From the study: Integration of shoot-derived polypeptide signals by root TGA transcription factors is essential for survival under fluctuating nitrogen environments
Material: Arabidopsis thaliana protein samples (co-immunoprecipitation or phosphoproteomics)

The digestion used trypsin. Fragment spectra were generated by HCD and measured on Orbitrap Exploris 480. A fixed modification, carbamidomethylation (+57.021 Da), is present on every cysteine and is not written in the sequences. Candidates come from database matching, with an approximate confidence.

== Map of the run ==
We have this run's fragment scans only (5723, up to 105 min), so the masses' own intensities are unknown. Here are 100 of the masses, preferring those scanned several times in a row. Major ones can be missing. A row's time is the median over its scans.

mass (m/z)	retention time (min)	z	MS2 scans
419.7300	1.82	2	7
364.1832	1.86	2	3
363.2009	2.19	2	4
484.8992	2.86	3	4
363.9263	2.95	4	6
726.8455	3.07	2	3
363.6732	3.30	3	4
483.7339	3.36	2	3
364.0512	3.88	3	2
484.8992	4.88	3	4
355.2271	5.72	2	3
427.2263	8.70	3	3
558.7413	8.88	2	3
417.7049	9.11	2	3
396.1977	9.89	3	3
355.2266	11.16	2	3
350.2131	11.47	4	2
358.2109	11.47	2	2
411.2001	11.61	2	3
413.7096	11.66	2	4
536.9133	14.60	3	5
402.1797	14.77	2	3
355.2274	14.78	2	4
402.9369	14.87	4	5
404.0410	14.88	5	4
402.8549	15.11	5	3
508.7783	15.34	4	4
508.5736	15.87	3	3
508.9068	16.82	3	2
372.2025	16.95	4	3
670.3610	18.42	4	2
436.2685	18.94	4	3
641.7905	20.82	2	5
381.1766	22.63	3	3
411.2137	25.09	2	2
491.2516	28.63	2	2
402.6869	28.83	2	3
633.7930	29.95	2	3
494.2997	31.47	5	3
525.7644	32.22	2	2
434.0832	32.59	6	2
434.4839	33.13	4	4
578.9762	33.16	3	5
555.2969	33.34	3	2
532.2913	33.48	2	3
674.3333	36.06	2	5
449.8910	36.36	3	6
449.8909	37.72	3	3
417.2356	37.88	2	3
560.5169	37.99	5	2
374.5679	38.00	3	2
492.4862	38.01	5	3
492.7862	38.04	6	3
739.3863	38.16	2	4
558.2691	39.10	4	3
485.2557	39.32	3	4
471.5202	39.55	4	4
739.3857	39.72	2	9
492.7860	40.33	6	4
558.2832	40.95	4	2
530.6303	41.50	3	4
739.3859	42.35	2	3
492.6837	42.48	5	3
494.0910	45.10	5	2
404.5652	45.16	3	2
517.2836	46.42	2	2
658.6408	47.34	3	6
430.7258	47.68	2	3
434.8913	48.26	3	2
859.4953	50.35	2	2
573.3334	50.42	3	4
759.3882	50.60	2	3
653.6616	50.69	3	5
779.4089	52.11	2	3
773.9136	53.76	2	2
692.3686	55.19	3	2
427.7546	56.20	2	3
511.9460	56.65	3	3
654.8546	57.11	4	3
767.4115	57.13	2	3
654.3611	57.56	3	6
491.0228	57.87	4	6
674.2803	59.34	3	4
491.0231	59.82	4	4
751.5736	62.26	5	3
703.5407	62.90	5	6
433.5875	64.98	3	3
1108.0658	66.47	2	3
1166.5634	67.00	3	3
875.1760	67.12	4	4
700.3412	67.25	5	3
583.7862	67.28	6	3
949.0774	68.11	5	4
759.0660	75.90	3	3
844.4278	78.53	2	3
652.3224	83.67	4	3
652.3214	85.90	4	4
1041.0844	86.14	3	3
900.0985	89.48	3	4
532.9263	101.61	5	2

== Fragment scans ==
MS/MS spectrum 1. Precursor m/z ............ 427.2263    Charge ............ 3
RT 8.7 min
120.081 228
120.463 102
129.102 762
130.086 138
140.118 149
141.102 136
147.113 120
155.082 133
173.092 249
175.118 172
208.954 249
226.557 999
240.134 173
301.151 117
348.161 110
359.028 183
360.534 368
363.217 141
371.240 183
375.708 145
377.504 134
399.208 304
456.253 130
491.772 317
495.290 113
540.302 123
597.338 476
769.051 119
Fragment matches:
mz,ion
597.338,y5
360.534,y10^3
491.772,y9^2
173.092,a2
371.240,y3
240.134,int. APA
175.118,y1
363.217,y6^2
456.253,y8^2
540.302,y10^2
What it could be:
1) EAPAGEKPEPVR - near certain
Source protein: Small ribosomal subunit protein uS19x (RPS15D, Q9FY64)

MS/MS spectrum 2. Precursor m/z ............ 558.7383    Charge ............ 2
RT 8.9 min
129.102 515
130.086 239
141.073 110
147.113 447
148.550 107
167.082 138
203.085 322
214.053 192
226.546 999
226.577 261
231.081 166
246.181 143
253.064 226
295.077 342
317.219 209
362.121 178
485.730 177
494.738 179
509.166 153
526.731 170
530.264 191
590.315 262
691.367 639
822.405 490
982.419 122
Fragment matches:
mz,ion
691.367,y7
129.102,y1-H2O
822.405,y8
147.113,y1
295.077,b2
590.315,y6
130.086,y1-NH3
317.219,y3
362.121,b3-CH4SO
231.081,b2-CH4SO
246.181,y2
What it could be:
1) M[+15.9949]M[+15.9949]MTSGEAVK - near certain
Source protein: ADP,ATP carrier protein 1, mitochondrial (AAC1, P31167) (or a close relative)

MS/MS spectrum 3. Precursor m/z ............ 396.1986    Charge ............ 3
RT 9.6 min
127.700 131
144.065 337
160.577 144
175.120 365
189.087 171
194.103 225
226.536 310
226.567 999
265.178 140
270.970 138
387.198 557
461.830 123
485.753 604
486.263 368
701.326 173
Fragment matches:
mz,ion
387.198,y3
486.263,y4
175.120,y1
194.103,y3^2
701.326,b6
What it could be:
1) VFNDPQVDPR - very likely
Source protein: Coatomer subunit gamma (At4g34450, Q0WW26)

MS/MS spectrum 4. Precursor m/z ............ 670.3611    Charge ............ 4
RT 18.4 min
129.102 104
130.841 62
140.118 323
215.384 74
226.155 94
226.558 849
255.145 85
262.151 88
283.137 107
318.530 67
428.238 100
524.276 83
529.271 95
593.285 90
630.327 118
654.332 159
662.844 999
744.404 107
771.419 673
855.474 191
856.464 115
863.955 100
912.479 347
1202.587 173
Fragment matches:
mz,ion
771.419,y17^2
912.479,y20^2
855.474,b7
630.327,b5
428.238,b7^2
863.955,y19^2
529.271,b4
255.145,y2-NH3
What it could be:
1) RKEDTPKPGQPGQAPRPAGPGAAAAPR - toss-up
Source protein: Small ribosomal subunit protein eS26y (RPS26A, P49206), if the peptide is right

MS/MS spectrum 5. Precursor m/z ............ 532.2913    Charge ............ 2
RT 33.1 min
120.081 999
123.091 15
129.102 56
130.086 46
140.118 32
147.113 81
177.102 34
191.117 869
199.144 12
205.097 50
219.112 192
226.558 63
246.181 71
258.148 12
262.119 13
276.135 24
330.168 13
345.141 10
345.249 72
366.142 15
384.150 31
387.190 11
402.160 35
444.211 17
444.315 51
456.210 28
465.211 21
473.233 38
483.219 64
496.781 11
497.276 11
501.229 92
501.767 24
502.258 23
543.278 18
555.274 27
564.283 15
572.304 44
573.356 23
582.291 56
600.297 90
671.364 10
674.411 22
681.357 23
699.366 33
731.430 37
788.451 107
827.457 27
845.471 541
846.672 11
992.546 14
Fragment matches:
mz,ion
120.081,F immonium
191.117,a2
845.471,y9
219.112,b2
788.451,y8
147.113,y1
345.249,y3
246.181,y2
129.102,y1-H2O
444.315,y4
205.097,int. FG
130.086,y1-NH3
731.430,y7
177.102,int. FG-CO
827.457,y9-H2O
276.135,b3
573.356,y5
674.411,y6
992.546,y10
262.119,int. FGG
330.168,int. TEV
199.144,int. VV
496.781,y10^2
387.190,int. GTEV
345.141,int. GGTE
What it could be:
1) AFGGGTEVVVK - near certain

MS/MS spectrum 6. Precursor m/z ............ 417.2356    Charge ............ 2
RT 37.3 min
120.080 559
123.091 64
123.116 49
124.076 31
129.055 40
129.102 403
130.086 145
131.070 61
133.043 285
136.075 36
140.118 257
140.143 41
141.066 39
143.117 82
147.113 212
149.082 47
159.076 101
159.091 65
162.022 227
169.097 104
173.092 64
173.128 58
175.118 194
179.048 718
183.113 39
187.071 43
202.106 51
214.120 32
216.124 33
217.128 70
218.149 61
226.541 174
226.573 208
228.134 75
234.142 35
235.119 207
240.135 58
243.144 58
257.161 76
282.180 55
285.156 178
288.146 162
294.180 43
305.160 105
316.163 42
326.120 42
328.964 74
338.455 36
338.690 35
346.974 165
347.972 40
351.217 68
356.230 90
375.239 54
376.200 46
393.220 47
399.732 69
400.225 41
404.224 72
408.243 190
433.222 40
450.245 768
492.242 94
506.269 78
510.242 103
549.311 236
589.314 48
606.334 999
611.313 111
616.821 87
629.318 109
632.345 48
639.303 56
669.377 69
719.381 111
Fragment matches:
mz,ion
606.334,y6
450.245,y4
120.080,F immonium
549.311,y5
175.118,y1
285.156,b4
305.160,y2-NH3
257.161,a4
228.134,b3
589.314,y6-NH3
393.220,y3
376.200,y3-NH3
433.222,y4-NH3
What it could be:
1) GGLGVGAFR - near certain
Source protein: Small ribosomal subunit protein eS19z (RPS19A, Q9SGA6) (or a close relative)

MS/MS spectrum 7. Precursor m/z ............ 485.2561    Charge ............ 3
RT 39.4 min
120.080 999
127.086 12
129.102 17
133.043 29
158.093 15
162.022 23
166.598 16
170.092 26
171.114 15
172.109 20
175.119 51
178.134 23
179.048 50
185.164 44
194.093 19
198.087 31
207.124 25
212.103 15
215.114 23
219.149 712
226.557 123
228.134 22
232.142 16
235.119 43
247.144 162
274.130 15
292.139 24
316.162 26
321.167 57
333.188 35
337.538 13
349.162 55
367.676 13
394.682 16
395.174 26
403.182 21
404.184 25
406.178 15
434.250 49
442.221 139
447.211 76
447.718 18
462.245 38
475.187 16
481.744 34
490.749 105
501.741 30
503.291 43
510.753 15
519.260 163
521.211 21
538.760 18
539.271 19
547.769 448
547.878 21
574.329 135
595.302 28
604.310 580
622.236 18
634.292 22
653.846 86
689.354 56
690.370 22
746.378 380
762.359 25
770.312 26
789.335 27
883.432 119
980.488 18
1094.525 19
Fragment matches:
mz,ion
120.080,F immonium
219.149,a2
604.310,y13^2
547.769,y12^2
746.378,y8
519.260,y11^2
247.144,b2
442.221,y9^2
574.329,y6
883.432,y9
490.749,y10^2
653.846,y14^2
689.354,y7
349.162,int. GGPH
175.119,y1
503.291,y5
235.119,int. PH
333.188,y3
481.744,y10-H2O^2
595.302,y13-H2O^2
316.162,y3-NH3
207.124,int. PH-CO
292.139,int. GPH
215.114,y2-NH3
690.370,b7-H2O
228.134,int. IGG
1094.525,y12
538.760,y12-H2O^2
980.488,y10
232.142,y2
212.103,int. GGP
158.093,y1-NH3
171.114,int. IG
What it could be:
1) FVIGGPHGDAGLTGR - near certain
Source protein: S-adenosylmethionine synthase 3 (METK3, Q9SJL8) (or a close relative)

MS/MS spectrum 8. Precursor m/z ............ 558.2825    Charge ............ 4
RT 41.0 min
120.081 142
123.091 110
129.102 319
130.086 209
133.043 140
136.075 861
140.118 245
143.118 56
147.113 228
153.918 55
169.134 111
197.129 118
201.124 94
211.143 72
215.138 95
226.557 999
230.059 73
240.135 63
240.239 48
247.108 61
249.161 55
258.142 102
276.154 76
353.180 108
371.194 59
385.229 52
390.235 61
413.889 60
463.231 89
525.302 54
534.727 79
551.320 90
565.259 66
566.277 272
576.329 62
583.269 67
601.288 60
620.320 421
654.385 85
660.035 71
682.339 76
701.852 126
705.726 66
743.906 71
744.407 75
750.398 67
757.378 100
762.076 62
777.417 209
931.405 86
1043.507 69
Fragment matches:
mz,ion
136.075,Y immonium
620.320,y10^2
129.102,y1-H2O
147.113,y1
130.086,y1-NH3
777.417,y6
120.081,F immonium
701.852,y11^2
197.129,int. PV
169.134,int. PV-CO
353.180,b3-H2O
258.142,y2-H2O
757.378,y12-NH3^2
215.138,a2
201.124,int. TV
551.320,y4
463.231,int. PVEH
682.339,b6-H2O
276.154,y2
1043.507,y8
583.269,b5-H2O
413.889,y10^3
601.288,b5
371.194,b3
What it could be:
1) ELQETVQYPVEHPEKFEK - near certain
Source protein: Cell division control protein 48 homolog A (CDC48A, P54609) (or a close relative)

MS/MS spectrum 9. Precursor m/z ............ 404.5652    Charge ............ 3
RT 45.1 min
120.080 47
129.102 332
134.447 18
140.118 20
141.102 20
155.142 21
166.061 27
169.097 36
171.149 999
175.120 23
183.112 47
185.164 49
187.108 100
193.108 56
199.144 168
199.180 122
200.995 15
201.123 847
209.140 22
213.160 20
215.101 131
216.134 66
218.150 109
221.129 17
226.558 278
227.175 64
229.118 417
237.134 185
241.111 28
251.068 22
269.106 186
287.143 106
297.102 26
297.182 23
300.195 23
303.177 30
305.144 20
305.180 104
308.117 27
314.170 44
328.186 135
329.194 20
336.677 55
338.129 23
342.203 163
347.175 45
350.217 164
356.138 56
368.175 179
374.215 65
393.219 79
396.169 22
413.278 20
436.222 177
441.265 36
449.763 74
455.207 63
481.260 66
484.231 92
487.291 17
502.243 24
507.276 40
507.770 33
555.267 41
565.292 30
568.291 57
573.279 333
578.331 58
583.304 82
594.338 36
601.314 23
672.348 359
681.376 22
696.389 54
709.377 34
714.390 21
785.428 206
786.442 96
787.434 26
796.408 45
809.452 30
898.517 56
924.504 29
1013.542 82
Fragment matches:
mz,ion
171.149,a2
201.123,y2-NH3
229.118,int. DL
672.348,y6
573.279,y5
785.428,y7
269.106,int. HM
237.134,int. VH
368.175,int. VHM
436.222,y4
199.144,b2
350.217,int. IVH
342.203,int. DLI
328.186,int. VDL
215.101,int. VD
199.180,int. LI-CO
218.150,y2
287.143,y5^2
305.180,y3
187.108,int. VD-CO
484.231,int. HMSK
1013.542,y9
393.219,y7^2
449.763,y8^2
481.260,int. IVHM
216.134,int. SK
227.175,int. LI
455.207,int. VHMS
898.517,y8
356.138,int. HMS
336.677,y6^2
185.164,int. IV-CO
347.175,int. MSK
314.170,b3
555.267,y5-H2O
507.276,y9^2
241.111,int. HM-CO
338.129,int. HMS-H2O
209.140,int. VH-CO
213.160,int. IV
What it could be:
1) VVDLIVHMSKA - near certain
Source protein: Glyceraldehyde-3-phosphate dehydrogenase GAPC2, cytosolic (GAPC2, Q9FX54) (or a close relative)

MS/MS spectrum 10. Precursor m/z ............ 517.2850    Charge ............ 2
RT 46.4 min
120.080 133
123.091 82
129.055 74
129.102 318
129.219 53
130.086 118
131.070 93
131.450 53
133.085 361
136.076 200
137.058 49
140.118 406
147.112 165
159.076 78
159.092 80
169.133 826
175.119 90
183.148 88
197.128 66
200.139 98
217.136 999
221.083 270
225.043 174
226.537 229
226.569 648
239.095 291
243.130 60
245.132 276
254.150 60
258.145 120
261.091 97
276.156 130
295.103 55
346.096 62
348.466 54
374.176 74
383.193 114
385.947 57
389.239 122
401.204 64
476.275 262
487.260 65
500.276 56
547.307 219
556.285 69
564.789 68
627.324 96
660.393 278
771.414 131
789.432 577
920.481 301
Fragment matches:
mz,ion
217.136,a2
789.432,y7
129.102,y1-H2O
920.481,y8
660.393,y6
245.132,b2
476.275,y4
547.307,y5
147.112,y1
771.414,y7-H2O
276.156,y2
389.239,y3
258.145,y2-H2O
130.086,y1-NH3
261.091,int. ME
627.324,b6-H2O
159.076,int. AS
374.176,b3
487.260,b4
401.204,int. EIAS
What it could be:
1) IMEIASLEK - near certain
Source protein: Large ribosomal subunit protein eL22z (RPL22B, Q9M9W1) (or a close relative)

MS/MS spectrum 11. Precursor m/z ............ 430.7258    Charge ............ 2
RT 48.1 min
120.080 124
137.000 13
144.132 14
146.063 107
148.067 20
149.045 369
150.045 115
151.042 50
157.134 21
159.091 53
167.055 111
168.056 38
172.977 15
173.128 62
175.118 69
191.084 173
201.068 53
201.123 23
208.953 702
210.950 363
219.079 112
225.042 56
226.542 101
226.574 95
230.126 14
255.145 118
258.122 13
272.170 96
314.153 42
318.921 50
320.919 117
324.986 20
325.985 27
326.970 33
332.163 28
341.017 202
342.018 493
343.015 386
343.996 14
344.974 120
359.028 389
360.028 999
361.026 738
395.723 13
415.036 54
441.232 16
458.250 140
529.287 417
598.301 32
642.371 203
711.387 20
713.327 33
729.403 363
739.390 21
Fragment matches:
mz,ion
529.287,y4
729.403,y6
642.371,y5
191.084,a2
458.250,y3
255.145,y2-NH3
219.079,b2
272.170,y2
175.118,y1
159.091,W immonium
201.068,b2-H2O
314.153,b3-H2O
332.163,b3
711.387,y6-H2O
What it could be:
1) MSIAWPR - near certain
Source protein: Beta-glucosidase 23 (BGLU23, Q9SR37)

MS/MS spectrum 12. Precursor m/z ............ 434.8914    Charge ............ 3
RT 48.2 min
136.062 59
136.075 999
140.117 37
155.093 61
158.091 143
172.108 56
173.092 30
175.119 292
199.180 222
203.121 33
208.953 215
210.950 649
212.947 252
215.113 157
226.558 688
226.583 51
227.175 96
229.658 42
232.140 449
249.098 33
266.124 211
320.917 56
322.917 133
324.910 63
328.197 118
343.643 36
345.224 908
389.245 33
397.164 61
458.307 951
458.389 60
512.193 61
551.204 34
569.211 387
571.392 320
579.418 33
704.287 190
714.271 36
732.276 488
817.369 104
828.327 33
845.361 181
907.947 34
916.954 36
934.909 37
Fragment matches:
mz,ion
136.075,Y immonium
458.307,y4
345.224,y3
732.276,b6
232.140,y2
569.211,b5
571.392,y5
175.119,y1
199.180,int. LL-CO
266.124,b2
845.361,b7
215.113,y2-NH3
158.091,y1-NH3
328.197,y3-NH3
817.369,a7
227.175,int. LL
397.164,b3
512.193,b4
229.658,y4^2
714.271,b6-H2O
551.204,b5-H2O
249.098,b2-NH3
828.327,b7-NH3
What it could be:
1) HQMDGYLLLGR - near certain
Source protein: Serine/arginine-rich SC35-like splicing factor SCL30A (SCL30A, Q9LHP2)

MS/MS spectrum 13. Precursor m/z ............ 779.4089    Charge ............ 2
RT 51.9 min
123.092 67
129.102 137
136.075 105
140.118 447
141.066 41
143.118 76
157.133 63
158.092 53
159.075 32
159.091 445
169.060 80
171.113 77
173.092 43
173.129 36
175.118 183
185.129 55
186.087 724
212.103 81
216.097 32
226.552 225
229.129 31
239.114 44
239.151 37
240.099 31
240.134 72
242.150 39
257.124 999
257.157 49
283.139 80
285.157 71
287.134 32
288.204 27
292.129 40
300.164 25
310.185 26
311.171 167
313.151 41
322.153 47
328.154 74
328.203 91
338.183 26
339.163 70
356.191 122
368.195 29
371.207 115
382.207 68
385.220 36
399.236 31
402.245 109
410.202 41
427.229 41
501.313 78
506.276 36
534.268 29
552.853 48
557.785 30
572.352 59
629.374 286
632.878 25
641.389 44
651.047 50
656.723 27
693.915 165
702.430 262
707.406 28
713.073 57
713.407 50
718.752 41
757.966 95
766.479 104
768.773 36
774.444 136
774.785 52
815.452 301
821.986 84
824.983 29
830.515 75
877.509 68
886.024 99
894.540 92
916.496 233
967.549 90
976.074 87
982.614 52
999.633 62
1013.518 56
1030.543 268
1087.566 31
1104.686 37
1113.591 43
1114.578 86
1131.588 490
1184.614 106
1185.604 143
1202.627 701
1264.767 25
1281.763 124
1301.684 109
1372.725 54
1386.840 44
Fragment matches:
mz,ion
257.124,b3
186.087,b2
1202.627,y11
1131.588,y10
159.091,W immonium
815.452,y7
629.374,y6
1030.543,y9
916.496,y8
175.118,y1
1185.604,y11-NH3
356.191,b4
402.245,y3
1301.684,y12
1184.614,y11-H2O
169.060,b2-NH3
501.313,y4
171.113,int. AV
143.118,int. AV-CO
285.157,int. NAV
339.163,b4-NH3
572.352,y5
1013.518,y9-NH3
1372.725,y13
158.092,a2
239.114,b3-H2O
173.092,int. AT
410.202,b5-NH3
427.229,b5
242.150,int. AVA
385.220,y3-NH3
216.097,int. TN
287.134,int. ATN
240.099,b3-NH3
229.129,a3
399.236,a5
557.785,y10-NH3^2
288.204,y2
338.183,b4-H2O
What it could be:
1) ANAVATNTWGAVNLR - near certain
Source protein: TRAF-like family protein (At5g26280, A0A1P8BA53)

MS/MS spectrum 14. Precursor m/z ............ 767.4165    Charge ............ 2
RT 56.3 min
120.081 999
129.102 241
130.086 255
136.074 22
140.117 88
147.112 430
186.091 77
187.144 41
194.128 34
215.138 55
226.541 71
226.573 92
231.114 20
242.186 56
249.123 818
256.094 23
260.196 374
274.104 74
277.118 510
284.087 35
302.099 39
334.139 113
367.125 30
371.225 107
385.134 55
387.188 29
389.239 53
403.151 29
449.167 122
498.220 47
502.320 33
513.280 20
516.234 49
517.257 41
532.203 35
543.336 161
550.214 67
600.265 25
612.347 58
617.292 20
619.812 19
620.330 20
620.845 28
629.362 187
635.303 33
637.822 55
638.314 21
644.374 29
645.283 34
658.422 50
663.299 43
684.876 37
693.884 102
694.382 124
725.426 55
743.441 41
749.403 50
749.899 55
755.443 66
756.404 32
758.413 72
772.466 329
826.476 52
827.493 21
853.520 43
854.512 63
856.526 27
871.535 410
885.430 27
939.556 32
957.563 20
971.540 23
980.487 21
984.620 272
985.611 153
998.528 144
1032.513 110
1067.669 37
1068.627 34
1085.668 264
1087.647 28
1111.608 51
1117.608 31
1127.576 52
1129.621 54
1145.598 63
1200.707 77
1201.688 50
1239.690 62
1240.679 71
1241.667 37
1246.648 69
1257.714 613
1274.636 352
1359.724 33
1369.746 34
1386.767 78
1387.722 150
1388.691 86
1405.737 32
Fragment matches:
mz,ion
120.081,F immonium
249.123,a2
1257.714,y11
277.118,b2
147.112,y1
871.535,y7
260.196,y2
1274.636,b11
772.466,y6
984.620,y8
1085.668,y9
130.086,y1-NH3
129.102,y1-H2O
629.362,y11^2
543.336,y9^2
1387.722,b12
694.382,y12^2 M+1
449.167,b4
334.139,b3
1032.513,b9
371.225,y3-H2O
693.884,y12^2
1386.767,y12
1200.707,y10
274.104,int. GDT
758.413,p-H2O^2
1240.679,y11-NH3
1246.648,a11
550.214,b5
755.443,y6-NH3
1145.598,b10
854.512,y7-NH3
242.186,y2-H2O
637.822,b11^2
215.138,int. TL
389.239,y3
1127.576,b10-H2O
658.422,y5
853.520,y7-H2O
663.299,b6
187.144,int. TL-CO
302.099,int. EGD
684.876,y12-H2O^2
1067.669,y9-H2O
532.203,b5-H2O
284.087,int. EGD-H2O
645.283,b6-H2O
1369.746,y12-NH3
502.320,y4
635.303,a6
1359.724,a12
387.188,int. GDTL
620.845,y11-NH3^2
256.094,int. GDT-H2O
513.280,int. NRIE
What it could be:
1) FEGDTLVNRIELK - near certain
Source protein: Green fluorescent protein (GFP, P42212, Aequorea victoria)

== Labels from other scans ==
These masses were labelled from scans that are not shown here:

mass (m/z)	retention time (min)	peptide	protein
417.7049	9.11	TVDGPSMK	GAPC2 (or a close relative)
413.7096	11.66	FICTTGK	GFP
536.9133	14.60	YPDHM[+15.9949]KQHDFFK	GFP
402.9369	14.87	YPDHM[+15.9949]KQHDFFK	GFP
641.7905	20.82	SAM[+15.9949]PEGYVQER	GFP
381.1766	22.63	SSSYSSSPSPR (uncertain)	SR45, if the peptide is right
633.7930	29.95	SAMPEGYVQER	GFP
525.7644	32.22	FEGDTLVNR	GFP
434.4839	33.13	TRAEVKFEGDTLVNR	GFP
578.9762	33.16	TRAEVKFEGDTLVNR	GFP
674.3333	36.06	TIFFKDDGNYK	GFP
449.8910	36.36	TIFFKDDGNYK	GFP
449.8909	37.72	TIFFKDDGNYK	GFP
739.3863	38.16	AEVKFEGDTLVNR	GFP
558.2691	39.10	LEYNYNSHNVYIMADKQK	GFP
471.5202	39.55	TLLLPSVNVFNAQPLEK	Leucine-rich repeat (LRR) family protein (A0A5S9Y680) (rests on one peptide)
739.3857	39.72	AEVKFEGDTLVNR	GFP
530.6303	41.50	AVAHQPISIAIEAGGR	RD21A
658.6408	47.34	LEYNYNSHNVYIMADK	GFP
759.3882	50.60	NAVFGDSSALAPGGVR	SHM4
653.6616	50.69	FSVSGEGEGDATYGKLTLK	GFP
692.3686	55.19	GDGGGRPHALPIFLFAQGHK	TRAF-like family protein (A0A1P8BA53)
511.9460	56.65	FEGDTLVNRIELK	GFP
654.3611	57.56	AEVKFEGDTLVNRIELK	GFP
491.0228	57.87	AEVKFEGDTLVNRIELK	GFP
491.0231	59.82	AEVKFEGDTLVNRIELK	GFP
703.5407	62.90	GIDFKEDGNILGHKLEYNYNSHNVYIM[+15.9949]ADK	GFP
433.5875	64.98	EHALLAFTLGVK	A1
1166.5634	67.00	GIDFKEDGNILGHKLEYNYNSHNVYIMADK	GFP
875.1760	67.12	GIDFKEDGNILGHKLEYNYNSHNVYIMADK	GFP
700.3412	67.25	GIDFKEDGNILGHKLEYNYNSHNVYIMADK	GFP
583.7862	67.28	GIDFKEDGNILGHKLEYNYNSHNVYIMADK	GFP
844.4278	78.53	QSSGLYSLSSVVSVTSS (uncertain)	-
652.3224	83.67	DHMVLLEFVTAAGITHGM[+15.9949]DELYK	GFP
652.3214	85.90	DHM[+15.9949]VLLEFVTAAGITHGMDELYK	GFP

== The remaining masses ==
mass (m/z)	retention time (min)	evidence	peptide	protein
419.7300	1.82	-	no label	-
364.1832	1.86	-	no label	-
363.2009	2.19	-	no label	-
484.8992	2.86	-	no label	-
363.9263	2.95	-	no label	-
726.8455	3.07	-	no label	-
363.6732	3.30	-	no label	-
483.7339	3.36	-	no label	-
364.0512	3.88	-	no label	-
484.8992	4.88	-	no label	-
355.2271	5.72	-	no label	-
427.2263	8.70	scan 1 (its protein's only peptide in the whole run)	EAPAGEKPEPVR	RPS15D (rests on one peptide)
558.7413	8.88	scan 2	M[+15.9949]M[+15.9949]MTSGEAVK	AAC1 (or a close relative)
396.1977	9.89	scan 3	VFNDPQVDPR	At4g34450
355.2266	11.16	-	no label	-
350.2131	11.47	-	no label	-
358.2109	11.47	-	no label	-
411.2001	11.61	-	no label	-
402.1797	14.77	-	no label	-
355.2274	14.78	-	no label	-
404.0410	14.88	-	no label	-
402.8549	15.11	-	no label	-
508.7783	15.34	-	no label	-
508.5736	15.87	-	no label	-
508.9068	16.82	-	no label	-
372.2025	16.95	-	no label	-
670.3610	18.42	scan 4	RKEDTPKPGQPGQAPRPAGPGAAAAPR (uncertain)	RPS26A, if the peptide is right
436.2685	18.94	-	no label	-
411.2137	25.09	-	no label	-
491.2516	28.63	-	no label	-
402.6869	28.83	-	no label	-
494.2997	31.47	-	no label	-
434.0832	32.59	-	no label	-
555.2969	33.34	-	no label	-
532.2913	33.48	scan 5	AFGGGTEVVVK	-
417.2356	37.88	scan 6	GGLGVGAFR	RPS19A (or a close relative)
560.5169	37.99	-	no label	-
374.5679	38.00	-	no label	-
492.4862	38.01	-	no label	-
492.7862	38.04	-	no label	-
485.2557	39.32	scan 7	FVIGGPHGDAGLTGR	METK3 (or a close relative)
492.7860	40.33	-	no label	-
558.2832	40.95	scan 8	ELQETVQYPVEHPEKFEK	CDC48A (or a close relative)
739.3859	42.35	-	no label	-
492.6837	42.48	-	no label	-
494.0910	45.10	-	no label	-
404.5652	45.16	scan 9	VVDLIVHMSKA	GAPC2 (or a close relative)
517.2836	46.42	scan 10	IMEIASLEK	RPL22B (or a close relative)
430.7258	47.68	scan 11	MSIAWPR	BGLU23
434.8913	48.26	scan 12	HQMDGYLLLGR	SCL30A
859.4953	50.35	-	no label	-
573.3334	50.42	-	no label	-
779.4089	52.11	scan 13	ANAVATNTWGAVNLR	TRAF-like family protein (A0A1P8BA53)
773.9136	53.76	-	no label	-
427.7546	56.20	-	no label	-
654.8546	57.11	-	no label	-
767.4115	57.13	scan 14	FEGDTLVNRIELK	GFP
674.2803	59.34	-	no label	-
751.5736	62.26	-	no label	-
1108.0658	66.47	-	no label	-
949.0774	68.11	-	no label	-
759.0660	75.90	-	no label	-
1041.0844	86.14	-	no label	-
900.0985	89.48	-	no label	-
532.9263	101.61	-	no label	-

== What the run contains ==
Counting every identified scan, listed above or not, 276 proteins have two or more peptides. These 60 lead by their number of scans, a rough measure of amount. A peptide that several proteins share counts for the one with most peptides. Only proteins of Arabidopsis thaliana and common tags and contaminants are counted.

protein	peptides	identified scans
Green fluorescent protein (GFP, P42212, Aequorea victoria)	26	431
Glyceraldehyde-3-phosphate dehydrogenase GAPC2, cytosolic (GAPC2, Q9FX54)	30	54
Fumarate hydratase 1, mitochondrial (FUM1, P93033)	25	39
Serine hydroxymethyltransferase 4 (SHM4, O23254)	24	39
Elongation factor 1-alpha 1 (A1, P0DH99)	19	36
Tubulin beta-3 chain (TUBB3, Q9ASR0)	23	34
Heat shock 70 kDa protein 1 (HSP70-1, P22953)	23	34
ADP,ATP carrier protein 1, mitochondrial (AAC1, P31167)	19	34
Beta-glucosidase 23 (BGLU23, Q9SR37)	25	33
S-adenosylmethionine synthase 3 (METK3, Q9SJL8)	19	31
Adenosylhomocysteinase 1 (SAHH1, O23255)	23	30
Clathrin heavy chain 1 (CHC1, Q0WNJ6)	25	27
Chaperonin CPN60, mitochondrial (CPN60, P29197)	24	26
Fructose-bisphosphate aldolase 8, cytosolic (FBA8, Q9LF98)	20	26
Actin-7 (ACT7, P53492)	18	25
Elongation factor 2 (LOS1, Q9ASR1)	18	24
TRAF-like family protein (At5g26280, A0A1P8BA53)	14	24
Tubulin alpha-2 chain (TUBA2, B9DGT7)	16	23
Ubiquitin-ribosomal protein eS31y fusion protein (RPS27AB, P59232) (or a close relative)	10	23
ATPase 2, plasma membrane-type (AHA2, P19456)	20	21
5-methyltetrahydropteroyltriglutamate--homocysteine methyltransferase 1 (MS1, O50008)	16	18
Serine/arginine-rich SC35-like splicing factor SCL30A (SCL30A, Q9LHP2)	9	16
Trifunctional UDP-glucose 4,6-dehydratase/UDP-4-keto-6-deoxy-D-glucose 3,5-epimerase/UDP-4-keto-L-rhamnose-reductase RHM1 (RHM1, Q9SYM5)	15	15
Large ribosomal subunit protein uL4y (RPL4D, P49691)	13	15
Coatomer subunit gamma (At4g34450, Q0WW26)	13	15
Serine/arginine-rich splicing factor SR34A (SR34A, A2RVS6)	13	15
Small ribosomal subunit protein eS4z (RPS4A, Q93VH9) (or a close relative)	12	15
Glutamine synthetase, chloroplastic/mitochondrial (GLN2, Q43127)	12	15
Protein disulfide isomerase pTAC5, chloroplastic (PTAC5, A1A6M1)	11	15
Actin-8 (ACT8, Q96293) (or a close relative)	9	15
ATP synthase subunit alpha, mitochondrial (ATPA, P92549)	13	13
Heat shock protein 90-2 (HSP90-2, P55737) (or a close relative)	12	13
Eukaryotic initiation factor 4A-1 (EIF4A1, P41376)	12	13
Elongation factor Tu, mitochondrial (TUFA, Q9ZT91)	12	13
T-complex protein 1 subunit theta (CCT8, Q94K05)	12	13
MLP-like protein 328 (MLP328, Q9ZVF3)	9	13
ATP synthase subunit beta-1, mitochondrial (At5g08670, P83483) (or a close relative)	11	12
Probable cysteine protease RD21C (RD21C, Q9LT78)	8	12
Large ribosomal subunit protein uL6z/uL6y (RPL9B, P49209)	8	12
T-complex protein 1 subunit gamma (CCT3, Q84WV1)	11	11
Heat shock 70 kDa protein BIP1 (BIP1, Q9LKR3) (or a close relative)	10	11
UDP-glucuronic acid decarboxylase 2 (UXS2, Q9LZI2)	9	11
MLP-like protein 34 (MLP34, Q9SSK7)	9	11
MATH domain-containing protein (C24_LOCUS23253, A0A5S9Y8H6)	9	11
Chaperonin 60 subunit beta 3, chloroplastic (CPN60B3, C0Z361)	10	10
Cell division control protein 48 homolog A (CDC48A, P54609)	9	10
Nucleolin 1 (NUCL1, Q9FVQ1)	9	10
Small ribosomal subunit protein uS11z (RPS14A, Q9SIH0)	9	10
T-complex protein 1 subunit epsilon (CCT5, O04450)	9	10
Jacalin-related lectin 34 (JAL34, O04310)	9	10
S-adenosylmethionine synthase 4 (METK4, Q9LUT2)	8	10
Large ribosomal subunit protein eL21z/eL21y (RPL21A, Q43291) (or a close relative)	8	10
Large ribosomal subunit protein uL18z (RPL5A, Q8LBI1)	8	10
6-phosphogluconate dehydrogenase, decarboxylating 3, chloroplastic (PGD3, Q9FFR3)	8	10
Pyridoxal 5'-phosphate synthase subunit PDX1.3 (PDX13, Q8L940)	7	10
Serine/arginine-rich splicing factor RSZ22 (RSZ22, O81126)	7	10
Large ribosomal subunit protein uL29z (RPL35A, Q9SF53)	7	10
Thiosulfate sulfurtransferase 18 (STR18, Q9FKW8)	6	10
Phosphoethanolamine N-methyltransferase 2 (NMT2, Q944H0)	9	9
Mitochondrial outer membrane protein porin 2 (VDAC2, Q9FJX3)	8	9